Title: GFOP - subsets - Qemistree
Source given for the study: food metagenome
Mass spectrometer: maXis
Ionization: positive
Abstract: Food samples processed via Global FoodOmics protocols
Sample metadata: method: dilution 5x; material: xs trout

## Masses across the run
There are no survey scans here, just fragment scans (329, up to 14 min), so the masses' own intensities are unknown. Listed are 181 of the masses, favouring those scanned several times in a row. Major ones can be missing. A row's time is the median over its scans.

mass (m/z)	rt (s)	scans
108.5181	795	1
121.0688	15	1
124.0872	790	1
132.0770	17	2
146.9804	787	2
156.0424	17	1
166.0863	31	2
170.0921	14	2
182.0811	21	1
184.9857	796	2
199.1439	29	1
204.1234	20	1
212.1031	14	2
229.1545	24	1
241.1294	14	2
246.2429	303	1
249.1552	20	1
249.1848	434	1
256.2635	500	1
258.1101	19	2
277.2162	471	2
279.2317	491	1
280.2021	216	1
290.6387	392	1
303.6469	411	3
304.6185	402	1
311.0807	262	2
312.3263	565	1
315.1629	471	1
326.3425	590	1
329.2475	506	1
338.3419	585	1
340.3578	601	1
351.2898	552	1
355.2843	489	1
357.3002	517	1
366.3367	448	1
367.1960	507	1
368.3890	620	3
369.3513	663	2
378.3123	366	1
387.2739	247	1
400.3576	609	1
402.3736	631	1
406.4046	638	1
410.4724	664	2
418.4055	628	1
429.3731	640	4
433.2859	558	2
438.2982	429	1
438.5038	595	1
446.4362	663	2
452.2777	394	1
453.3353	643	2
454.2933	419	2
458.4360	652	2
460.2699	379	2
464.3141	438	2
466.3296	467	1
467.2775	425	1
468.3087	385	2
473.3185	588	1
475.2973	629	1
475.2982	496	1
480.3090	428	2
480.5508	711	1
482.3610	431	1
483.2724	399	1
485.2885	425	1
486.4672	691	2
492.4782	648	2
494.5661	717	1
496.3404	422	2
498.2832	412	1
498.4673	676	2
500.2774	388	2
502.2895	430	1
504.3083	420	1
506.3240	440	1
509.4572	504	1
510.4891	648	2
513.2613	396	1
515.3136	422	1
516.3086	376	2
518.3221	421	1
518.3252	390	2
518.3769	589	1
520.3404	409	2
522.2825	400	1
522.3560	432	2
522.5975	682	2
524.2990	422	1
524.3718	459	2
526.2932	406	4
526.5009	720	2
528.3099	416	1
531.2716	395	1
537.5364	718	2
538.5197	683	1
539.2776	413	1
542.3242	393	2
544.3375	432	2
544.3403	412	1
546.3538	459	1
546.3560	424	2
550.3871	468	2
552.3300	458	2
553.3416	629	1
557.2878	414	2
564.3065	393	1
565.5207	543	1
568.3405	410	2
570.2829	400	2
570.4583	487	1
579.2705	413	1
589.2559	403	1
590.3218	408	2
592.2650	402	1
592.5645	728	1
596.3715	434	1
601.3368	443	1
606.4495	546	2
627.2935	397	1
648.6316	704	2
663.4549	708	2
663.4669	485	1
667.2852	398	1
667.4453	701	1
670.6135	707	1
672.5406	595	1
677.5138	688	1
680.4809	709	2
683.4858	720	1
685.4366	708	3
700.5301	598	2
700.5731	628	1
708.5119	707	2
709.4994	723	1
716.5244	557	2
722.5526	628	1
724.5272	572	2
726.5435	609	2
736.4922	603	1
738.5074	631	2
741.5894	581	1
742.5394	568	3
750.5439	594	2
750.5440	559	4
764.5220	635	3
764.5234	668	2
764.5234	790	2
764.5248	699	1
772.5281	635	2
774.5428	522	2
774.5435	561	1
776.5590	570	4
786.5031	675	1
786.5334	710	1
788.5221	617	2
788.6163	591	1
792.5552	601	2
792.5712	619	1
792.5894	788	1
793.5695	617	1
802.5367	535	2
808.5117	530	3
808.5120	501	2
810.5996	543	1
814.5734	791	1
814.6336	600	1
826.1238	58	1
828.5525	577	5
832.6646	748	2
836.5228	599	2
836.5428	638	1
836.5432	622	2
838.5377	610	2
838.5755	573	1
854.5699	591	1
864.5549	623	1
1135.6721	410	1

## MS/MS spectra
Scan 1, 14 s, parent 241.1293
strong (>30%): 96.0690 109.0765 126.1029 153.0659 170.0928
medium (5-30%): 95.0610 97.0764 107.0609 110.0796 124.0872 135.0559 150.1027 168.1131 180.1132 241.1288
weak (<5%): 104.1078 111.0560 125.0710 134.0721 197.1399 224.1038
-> [M+H]+, C10H16N4O3, Cn1cncc1CC(NC(=O)CCN)C(=O)O, Anserine [level 2]. Compound class: Organic acids and derivatives > Peptidomimetics.
Assigned peaks: 95.0610 C5H7N2+ (*Cc1cncn1C); 97.0764 C5H9N2+ (*Cc1cncn1C); 107.0609 C6H7N2+; 109.0765 C6H9N2+; 111.0560 C5H7N2O+; 124.0872 C6H10N3+; 125.0710 C6H9N2O+; 126.1029 C6H12N3+; 135.0559 C7H7N2O+; 150.1027 C8H12N3+ loss of C2H5NO3; 153.0659 C7H9N2O2+ (*C(Cc1cncn1C)C(=O)O); 168.1131 C8H14N3O+ loss of C2H3NO2; 170.0928 C7H12N3O2+ (*NC(Cc1cncn1C)C(=O)O); 180.1132 C9H14N3O+ loss of CH3NO2; 197.1399 C9H17N4O+ loss of CO2; 224.1038 C10H14N3O3+ loss of NH3; 241.1288 precursor

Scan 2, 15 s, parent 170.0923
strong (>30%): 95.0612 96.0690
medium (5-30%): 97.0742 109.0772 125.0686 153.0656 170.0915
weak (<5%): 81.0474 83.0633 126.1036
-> [M+H]+, C7H11N3O2, C(=O)(O)C(N)Cc1cncn1C, 3-methylhistidine [level 2]. Compound class: Organic acids and derivatives / Carboxylic acids and derivatives.
Assigned peaks: 95.0612 C5H7N2+ (*Cc1cncn1C); 109.0772 C6H9N2+ loss of CH3NO2; 126.1036 C6H12N3+ loss of CO2; 153.0656 C7H9N2O2+ loss of NH3; 170.0915 precursor

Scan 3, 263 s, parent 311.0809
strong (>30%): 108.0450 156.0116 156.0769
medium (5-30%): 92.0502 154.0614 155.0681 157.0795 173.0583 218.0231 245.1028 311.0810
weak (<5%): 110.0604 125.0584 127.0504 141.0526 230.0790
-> Likely Sulfadimethoxine, COc1cc(NS(=O)(=O)c2ccc(N)cc2)nc(OC)n1 (C12H14N4O4S, [M+H]+). Likely class: Benzene and substituted derivatives.
Structure candidates for C12H14N4O4S [M+H]+, most likely first: Sulfadimethoxine, COc1cc(NS(=O)(=O)c2ccc(N)cc2)nc(OC)n1 (0.79); sulphamoprine, COc1cc(OC)nc(NS(=O)(=O)c2ccc(N)cc2)n1 (0.09); Sulfadoxine, COc1ncnc(NS(=O)(=O)c2ccc(N)cc2)c1OC (0.05); none of these (0.07)
Assigned peaks: 92.0502 C6H6N+ (*c1ccc(N)cc1); 108.0450 C6H6NO+; 154.0614 C6H8N3O2+ (*Nc1cc(OC)nc(OC)n1); 156.0116 C6H6NO2S+ (*S(=O)(=O)c1ccc(N)cc1); 156.0769 C6H10N3O2+ (*Nc1cc(OC)nc(OC)n1); 218.0231 C6H8N3O4S+ (*S(=O)(=O)Nc1cc(OC)nc(OC)n1); 311.0810 precursor

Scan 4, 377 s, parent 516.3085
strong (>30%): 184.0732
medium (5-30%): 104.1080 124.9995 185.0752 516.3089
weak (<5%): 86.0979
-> [M+H]+ of LPC 18:4, C26H46NO7P (rule-based lipid annotation).
Assigned peaks: 104.1080 C5H14NO+; 124.9995 C2H6O4P+; 516.3089 precursor

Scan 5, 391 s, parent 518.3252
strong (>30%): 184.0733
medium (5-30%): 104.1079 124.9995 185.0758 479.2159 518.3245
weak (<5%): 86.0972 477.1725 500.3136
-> [M+H]+ of LPC 18:3, C26H48NO7P (rule-based lipid annotation).
Assigned peaks: 104.1079 C5H14NO+; 124.9995 C2H6O4P+; 518.3245 precursor

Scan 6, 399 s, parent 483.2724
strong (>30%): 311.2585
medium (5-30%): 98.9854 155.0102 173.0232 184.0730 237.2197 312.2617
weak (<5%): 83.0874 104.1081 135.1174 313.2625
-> A weak lead: LPG 16:1, C22H43O9P, [M+H]+.
Assigned peaks: 98.9854 H4O4P+; 155.0102 C3H8O5P+; 311.2585 C19H35O3+

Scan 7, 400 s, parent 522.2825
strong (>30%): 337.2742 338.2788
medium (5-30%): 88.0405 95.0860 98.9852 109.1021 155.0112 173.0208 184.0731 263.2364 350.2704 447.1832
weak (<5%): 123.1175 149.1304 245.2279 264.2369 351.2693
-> Likely the lipid LPS 18:2 (C24H44NO9P, [M+H]+).
Assigned peaks: 88.0405 C3H6NO2+; 95.0860 C7H11+; 98.9852 H4O4P+; 109.1021 C8H13+; 123.1175 C9H15+; 155.0112 C3H8O5P+; 173.0208 C3H10O6P+; 337.2742 C21H37O3+; 350.2704 C21H36NO3+

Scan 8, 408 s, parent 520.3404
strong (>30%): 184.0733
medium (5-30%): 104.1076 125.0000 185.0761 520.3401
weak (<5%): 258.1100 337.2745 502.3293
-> Lipid: LPC 18:2 (C26H50NO7P, [M+H]+).
Assigned peaks: 104.1076 C5H14NO+; 125.0000 C2H6O4P+; 502.3293 C26H49NO6P+ loss of H2O; 520.3401 precursor

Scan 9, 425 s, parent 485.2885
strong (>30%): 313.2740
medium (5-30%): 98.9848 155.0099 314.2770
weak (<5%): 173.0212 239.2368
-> [M+H]+ of LPG 16:0, C22H45O9P; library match, given at the level the spectrum supports. Branching and the place of the chain on the backbone are not determined. Compound class: lysophosphatidylglycerol.
Assigned peaks: 173.0212 C3H10O6P+; 313.2740 C19H37O3+

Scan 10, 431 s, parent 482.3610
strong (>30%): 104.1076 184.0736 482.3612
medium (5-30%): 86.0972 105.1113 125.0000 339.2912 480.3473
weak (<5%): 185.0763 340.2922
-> [M+H]+ of C24H52NO6P. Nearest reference: LPC O-16:0; the fit is partial. Belongs to ether lysophosphatidylcholine.
Assigned peaks: 86.0972 C5H12N+; 104.1076 C5H14NO+; 125.0000 C2H6O4P+; 482.3612 precursor

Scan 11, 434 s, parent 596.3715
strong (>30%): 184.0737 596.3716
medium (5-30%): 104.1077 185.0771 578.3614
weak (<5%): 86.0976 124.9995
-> Lipid: LPC 24:6 (C32H54NO7P, [M+H]+).
Assigned peaks: 104.1077 C5H14NO+; 578.3614 C32H53NO6P+ loss of H2O; 596.3716 precursor

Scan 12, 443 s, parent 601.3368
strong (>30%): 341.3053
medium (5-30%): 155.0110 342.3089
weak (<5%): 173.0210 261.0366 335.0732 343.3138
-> Likely the lipid LPI 18:0 (C27H53O12P, [M+H]+).
Assigned peaks: 155.0110 C3H8O5P+; 341.3053 C21H41O3+

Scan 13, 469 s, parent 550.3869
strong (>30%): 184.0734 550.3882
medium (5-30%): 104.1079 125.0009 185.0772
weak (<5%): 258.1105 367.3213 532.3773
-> lysophosphatidylcholine; LPC 20:1; C28H56NO7P; [M+H]+. Double-bond position and branching are not determined.
Assigned peaks: 104.1079 C5H14NO+; 125.0009 C2H6O4P+; 258.1105 C8H21NO6P+; 367.3213 C23H43O3+; 532.3773 C28H55NO6P+ loss of H2O; 550.3882 precursor

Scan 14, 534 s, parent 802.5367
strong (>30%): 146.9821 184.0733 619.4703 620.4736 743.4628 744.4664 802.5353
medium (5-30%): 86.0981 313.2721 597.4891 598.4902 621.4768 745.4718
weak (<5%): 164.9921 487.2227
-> Lipid PC 36:5 (C44H78NO8P, [M+Na]+); chains and positions are not fixed.
Assigned peaks: 146.9821 C2H5NaO4P+; 487.2227 C25H37NaO6P+; 743.4628 C41H69NaO8P+ loss of C3H9N; 802.5353 precursor

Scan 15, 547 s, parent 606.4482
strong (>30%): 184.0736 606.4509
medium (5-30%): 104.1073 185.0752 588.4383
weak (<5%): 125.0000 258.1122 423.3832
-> [M+H]+ of LPC 24:1, C32H64NO7P (rule-based lipid annotation). Double-bond position and branching are not determined.
Assigned peaks: 104.1073 C5H14NO+; 606.4509 precursor

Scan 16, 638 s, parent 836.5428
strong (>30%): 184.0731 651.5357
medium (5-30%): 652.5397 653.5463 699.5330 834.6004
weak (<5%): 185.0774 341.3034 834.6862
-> phosphatidylserine; PS 40:6; C46H78NO10P; [M+H]+. Only the total of carbons and double bonds is known.
Assigned peaks: 699.5330 C40H76O7P+

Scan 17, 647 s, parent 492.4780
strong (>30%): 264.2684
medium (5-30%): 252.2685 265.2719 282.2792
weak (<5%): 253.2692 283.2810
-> Fragments are those of a ceramide. Mass fits Cer 18:1;O2/14:0, C32H63NO3, as [M+H-H2O]+.
Assigned peaks: 282.2792 C18H36NO+

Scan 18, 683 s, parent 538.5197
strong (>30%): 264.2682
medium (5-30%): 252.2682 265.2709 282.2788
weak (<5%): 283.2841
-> ceramide; Cer 18:1;O2/16:0; C34H67NO3; [M+H]+.

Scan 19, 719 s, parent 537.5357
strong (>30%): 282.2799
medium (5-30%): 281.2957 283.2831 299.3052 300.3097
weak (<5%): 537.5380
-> Tentatively N-[2-(hexadecanoylamino)ethyl]hexadecanamide, CCCCCCCCCCCCCCCC(=O)NCCNC(=O)CCCCCCCCCCCCCCC or a related isomer (C34H68N2O2, [M+H]+). Likely class: Fatty Acyls.
Assigned peaks: 281.2957 C18H37N2+; 282.2799 C18H36NO+; 537.5380 precursor

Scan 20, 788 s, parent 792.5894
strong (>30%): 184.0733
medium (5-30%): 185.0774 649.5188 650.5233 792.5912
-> ether phosphatidylcholine; PC O-38:6; C46H82NO7P; [M+H]+. Sum composition; the individual chains are not resolved.
Assigned peaks: 649.5188 C36H74O7P+; 792.5912 precursor

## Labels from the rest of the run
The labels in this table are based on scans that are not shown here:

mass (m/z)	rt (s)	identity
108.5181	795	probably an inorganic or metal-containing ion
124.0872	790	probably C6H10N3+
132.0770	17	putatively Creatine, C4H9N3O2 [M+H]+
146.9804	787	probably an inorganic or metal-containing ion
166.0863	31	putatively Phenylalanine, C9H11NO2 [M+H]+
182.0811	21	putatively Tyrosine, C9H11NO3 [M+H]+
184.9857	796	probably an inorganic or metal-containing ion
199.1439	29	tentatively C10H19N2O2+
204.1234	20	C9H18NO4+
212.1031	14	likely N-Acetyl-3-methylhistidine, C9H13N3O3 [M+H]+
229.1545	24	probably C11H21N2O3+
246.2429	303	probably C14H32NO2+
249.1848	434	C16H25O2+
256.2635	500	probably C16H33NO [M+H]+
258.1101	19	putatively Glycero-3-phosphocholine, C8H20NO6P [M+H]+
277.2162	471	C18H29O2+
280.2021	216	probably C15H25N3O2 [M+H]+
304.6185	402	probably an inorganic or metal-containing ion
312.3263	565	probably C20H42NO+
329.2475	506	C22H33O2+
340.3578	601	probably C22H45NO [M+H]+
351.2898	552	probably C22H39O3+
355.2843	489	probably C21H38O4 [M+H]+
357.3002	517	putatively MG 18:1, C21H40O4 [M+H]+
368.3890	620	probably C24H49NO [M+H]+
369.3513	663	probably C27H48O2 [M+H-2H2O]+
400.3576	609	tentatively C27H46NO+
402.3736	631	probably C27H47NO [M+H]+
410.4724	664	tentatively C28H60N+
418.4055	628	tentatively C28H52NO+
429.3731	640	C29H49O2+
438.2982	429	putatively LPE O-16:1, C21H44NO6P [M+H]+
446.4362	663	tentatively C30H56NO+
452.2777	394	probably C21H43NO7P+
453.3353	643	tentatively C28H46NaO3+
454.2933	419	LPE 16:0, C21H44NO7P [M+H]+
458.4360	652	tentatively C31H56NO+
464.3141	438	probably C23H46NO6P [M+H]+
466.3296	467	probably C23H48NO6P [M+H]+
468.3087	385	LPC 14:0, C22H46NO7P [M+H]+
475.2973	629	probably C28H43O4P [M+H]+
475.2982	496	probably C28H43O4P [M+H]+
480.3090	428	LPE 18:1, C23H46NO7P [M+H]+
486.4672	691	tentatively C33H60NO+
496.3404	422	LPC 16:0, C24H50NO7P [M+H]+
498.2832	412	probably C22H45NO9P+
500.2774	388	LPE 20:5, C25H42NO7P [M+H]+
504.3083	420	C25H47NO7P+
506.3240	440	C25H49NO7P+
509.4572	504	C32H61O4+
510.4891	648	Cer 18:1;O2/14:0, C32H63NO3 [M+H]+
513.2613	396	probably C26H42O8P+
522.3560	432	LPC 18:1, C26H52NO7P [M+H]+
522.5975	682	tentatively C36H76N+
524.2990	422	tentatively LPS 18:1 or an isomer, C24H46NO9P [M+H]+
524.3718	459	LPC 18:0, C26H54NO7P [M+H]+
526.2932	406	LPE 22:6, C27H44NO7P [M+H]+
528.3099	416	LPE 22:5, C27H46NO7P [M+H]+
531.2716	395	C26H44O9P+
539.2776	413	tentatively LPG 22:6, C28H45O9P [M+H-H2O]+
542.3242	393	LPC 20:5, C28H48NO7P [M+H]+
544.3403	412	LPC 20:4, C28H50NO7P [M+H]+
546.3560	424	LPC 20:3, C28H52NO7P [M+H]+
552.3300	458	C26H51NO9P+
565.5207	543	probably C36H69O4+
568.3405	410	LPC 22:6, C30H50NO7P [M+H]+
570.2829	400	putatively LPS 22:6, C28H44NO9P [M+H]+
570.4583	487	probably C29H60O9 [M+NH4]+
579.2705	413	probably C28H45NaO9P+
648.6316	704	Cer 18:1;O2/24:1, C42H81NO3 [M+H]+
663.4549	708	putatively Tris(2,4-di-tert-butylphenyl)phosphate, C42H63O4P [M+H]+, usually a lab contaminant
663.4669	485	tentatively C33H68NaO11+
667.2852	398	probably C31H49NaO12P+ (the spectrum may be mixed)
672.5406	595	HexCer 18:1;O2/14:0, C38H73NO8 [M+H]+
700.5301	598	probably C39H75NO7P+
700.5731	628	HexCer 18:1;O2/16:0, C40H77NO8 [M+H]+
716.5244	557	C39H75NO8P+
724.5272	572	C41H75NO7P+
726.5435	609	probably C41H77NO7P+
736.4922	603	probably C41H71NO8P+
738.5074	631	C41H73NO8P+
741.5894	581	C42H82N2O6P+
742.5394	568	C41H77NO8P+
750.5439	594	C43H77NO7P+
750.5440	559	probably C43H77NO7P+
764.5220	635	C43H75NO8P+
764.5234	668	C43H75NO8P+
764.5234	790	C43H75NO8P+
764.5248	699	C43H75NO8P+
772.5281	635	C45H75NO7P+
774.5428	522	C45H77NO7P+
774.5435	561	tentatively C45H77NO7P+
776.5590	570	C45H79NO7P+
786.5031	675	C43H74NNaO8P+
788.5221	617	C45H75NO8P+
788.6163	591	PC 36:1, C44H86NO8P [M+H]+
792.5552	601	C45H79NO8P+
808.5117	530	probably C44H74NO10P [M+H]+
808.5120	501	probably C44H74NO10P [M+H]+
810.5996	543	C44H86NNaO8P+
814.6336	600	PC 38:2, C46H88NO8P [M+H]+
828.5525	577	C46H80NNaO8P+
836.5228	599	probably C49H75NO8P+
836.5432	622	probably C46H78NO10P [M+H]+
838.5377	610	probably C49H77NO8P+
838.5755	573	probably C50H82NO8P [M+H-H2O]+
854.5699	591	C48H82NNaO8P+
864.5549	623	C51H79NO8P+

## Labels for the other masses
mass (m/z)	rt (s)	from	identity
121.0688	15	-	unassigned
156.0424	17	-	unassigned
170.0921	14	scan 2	putatively 3-methylhistidine, C7H11N3O2 [M+H]+
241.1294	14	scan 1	putatively Anserine, C10H16N4O3 [M+H]+
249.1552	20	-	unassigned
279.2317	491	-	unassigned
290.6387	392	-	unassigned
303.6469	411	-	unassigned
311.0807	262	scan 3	likely Sulfadimethoxine, C12H14N4O4S [M+H]+, often an added standard
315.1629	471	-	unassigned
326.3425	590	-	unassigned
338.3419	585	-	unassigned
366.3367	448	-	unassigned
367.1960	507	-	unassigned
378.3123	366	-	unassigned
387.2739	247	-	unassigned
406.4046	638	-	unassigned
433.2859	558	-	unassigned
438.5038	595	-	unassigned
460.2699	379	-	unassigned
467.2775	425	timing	probably [M+H-H2O]+ of the molecule that gives 485.2885 (putatively LPG 16:0)
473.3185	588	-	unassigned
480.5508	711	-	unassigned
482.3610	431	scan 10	tentatively LPC O-16:0 or an isomer, C24H52NO6P [M+H]+
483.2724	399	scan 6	tentatively LPG 16:1, C22H43O9P [M+H]+
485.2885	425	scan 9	putatively LPG 16:0, C22H45O9P [M+H]+
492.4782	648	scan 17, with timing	probably [M+H-H2O]+ of the molecule that gives 510.4891 (Cer 18:1;O2/14:0)
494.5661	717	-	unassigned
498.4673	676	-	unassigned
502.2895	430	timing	probably [M+Na]+ of the molecule that gives 480.3090 (LPE 18:1)
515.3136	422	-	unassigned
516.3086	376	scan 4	LPC 18:4, C26H46NO7P [M+H]+
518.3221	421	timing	probably [M+Na]+ of the molecule that gives 496.3404 (LPC 16:0)
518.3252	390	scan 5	LPC 18:3, C26H48NO7P [M+H]+
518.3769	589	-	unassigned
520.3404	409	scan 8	LPC 18:2, C26H50NO7P [M+H]+
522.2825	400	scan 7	likely LPS 18:2, C24H44NO9P [M+H]+
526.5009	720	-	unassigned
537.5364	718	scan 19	tentatively N-[2-(hexadecanoylamino)ethyl]hexadecanamide or an isomer, C34H68N2O2 [M+H]+, usually a lab contaminant
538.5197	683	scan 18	Cer 18:1;O2/16:0, C34H67NO3 [M+H]+
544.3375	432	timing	probably [M+Na]+ of the molecule that gives 522.3560 (LPC 18:1)
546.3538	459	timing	probably [M+Na]+ of the molecule that gives 524.3718 (LPC 18:0)
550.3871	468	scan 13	LPC 20:1, C28H56NO7P [M+H]+
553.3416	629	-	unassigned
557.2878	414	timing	probably [M+H]+ of the molecule that gives 539.2776 (tentatively LPG 22:6)
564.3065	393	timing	probably [M+Na]+ of the molecule that gives 542.3242 (LPC 20:5)
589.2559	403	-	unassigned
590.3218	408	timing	probably [M+Na]+ of the molecule that gives 568.3405 (LPC 22:6)
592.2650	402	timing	probably [M+Na]+ of the molecule that gives 570.2829 (putatively LPS 22:6)
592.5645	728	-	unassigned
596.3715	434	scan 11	LPC 24:6, C32H54NO7P [M+H]+
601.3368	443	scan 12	likely LPI 18:0, C27H53O12P [M+H]+
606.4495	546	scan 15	LPC 24:1, C32H64NO7P [M+H]+
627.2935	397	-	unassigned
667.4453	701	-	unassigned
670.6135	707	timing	probably [M+Na]+ of the molecule that gives 648.6316 (Cer 18:1;O2/24:1)
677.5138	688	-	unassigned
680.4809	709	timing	probably [M+NH4]+ of the molecule that gives 663.4549 (putatively Tris(2,4-di-tert-butylphenyl)phosphate), usually a lab contaminant
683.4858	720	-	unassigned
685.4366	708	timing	probably [M+Na]+ of the molecule that gives 663.4549 (putatively Tris(2,4-di-tert-butylphenyl)phosphate), usually a lab contaminant
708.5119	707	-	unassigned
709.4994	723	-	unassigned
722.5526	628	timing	probably [M+Na]+ of the molecule that gives 700.5731 (HexCer 18:1;O2/16:0)
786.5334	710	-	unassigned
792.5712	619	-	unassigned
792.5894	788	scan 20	PC O-38:6, C46H82NO7P [M+H]+
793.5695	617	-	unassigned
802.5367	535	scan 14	PC 36:5, C44H78NO8P [M+Na]+
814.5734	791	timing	probably [M+Na]+ of the molecule that gives 792.5894 (PC O-38:6)
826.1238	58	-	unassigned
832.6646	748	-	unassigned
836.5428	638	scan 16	PS 40:6, C46H78NO10P [M+H]+
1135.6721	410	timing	probably [2M+H]+ of the molecule that gives 568.3405 (LPC 22:6)

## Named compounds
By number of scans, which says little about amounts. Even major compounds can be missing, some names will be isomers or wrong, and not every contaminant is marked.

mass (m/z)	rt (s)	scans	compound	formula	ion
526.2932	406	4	LPE 22:6	C27H44NO7P	[M+H]+
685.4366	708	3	putatively Tris(2,4-di-tert-butylphenyl)phosphate, usually a lab contaminant	C42H63O4P	probably [M+Na]+
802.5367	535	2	PC 36:5	C44H78NO8P	[M+Na]+
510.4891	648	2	Cer 18:1;O2/14:0	C32H63NO3	[M+H]+
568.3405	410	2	LPC 22:6	C30H50NO7P	[M+H]+
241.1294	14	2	putatively Anserine	C10H16N4O3	[M+H]+
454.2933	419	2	LPE 16:0	C21H44NO7P	[M+H]+
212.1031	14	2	likely N-Acetyl-3-methylhistidine	C9H13N3O3	[M+H]+
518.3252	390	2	LPC 18:3	C26H48NO7P	[M+H]+
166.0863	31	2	putatively Phenylalanine	C9H11NO2	[M+H]+
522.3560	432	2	LPC 18:1	C26H52NO7P	[M+H]+
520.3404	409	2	LPC 18:2	C26H50NO7P	[M+H]+
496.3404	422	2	LPC 16:0	C24H50NO7P	[M+H]+
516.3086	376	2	LPC 18:4	C26H46NO7P	[M+H]+
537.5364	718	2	tentatively N-[2-(hexadecanoylamino)ethyl]hexadecanamide or an isomer, usually a lab contaminant	C34H68N2O2	[M+H]+
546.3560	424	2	LPC 20:3	C28H52NO7P	[M+H]+
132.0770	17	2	putatively Creatine	C4H9N3O2	[M+H]+
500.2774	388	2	LPE 20:5	C25H42NO7P	[M+H]+
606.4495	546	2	LPC 24:1	C32H64NO7P	[M+H]+
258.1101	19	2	putatively Glycero-3-phosphocholine	C8H20NO6P	[M+H]+
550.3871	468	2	LPC 20:1	C28H56NO7P	[M+H]+
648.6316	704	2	Cer 18:1;O2/24:1	C42H81NO3	[M+H]+
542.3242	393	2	LPC 20:5	C28H48NO7P	[M+H]+
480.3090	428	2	LPE 18:1	C23H46NO7P	[M+H]+
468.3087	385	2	LPC 14:0	C22H46NO7P	[M+H]+
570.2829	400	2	putatively LPS 22:6	C28H44NO9P	[M+H]+
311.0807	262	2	likely Sulfadimethoxine, often an added standard	C12H14N4O4S	[M+H]+
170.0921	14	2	putatively 3-methylhistidine	C7H11N3O2	[M+H]+
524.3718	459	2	LPC 18:0	C26H54NO7P	[M+H]+
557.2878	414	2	tentatively LPG 22:6	C28H45O9P	probably [M+H]+
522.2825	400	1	likely LPS 18:2	C24H44NO9P	[M+H]+
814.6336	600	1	PC 38:2	C46H88NO8P	[M+H]+
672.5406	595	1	HexCer 18:1;O2/14:0	C38H73NO8	[M+H]+
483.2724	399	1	tentatively LPG 16:1	C22H43O9P	[M+H]+
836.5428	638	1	PS 40:6	C46H78NO10P	[M+H]+
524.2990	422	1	tentatively LPS 18:1 or an isomer	C24H46NO9P	[M+H]+
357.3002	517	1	putatively MG 18:1	C21H40O4	[M+H]+
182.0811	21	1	putatively Tyrosine	C9H11NO3	[M+H]+
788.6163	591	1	PC 36:1	C44H86NO8P	[M+H]+
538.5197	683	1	Cer 18:1;O2/16:0	C34H67NO3	[M+H]+
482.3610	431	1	tentatively LPC O-16:0 or an isomer	C24H52NO6P	[M+H]+
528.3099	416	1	LPE 22:5	C27H46NO7P	[M+H]+
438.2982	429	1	putatively LPE O-16:1	C21H44NO6P	[M+H]+
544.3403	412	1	LPC 20:4	C28H50NO7P	[M+H]+
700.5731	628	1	HexCer 18:1;O2/16:0	C40H77NO8	[M+H]+
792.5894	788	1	PC O-38:6	C46H82NO7P	[M+H]+
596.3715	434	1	LPC 24:6	C32H54NO7P	[M+H]+
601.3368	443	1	likely LPI 18:0	C27H53O12P	[M+H]+
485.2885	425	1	putatively LPG 16:0	C22H45O9P	[M+H]+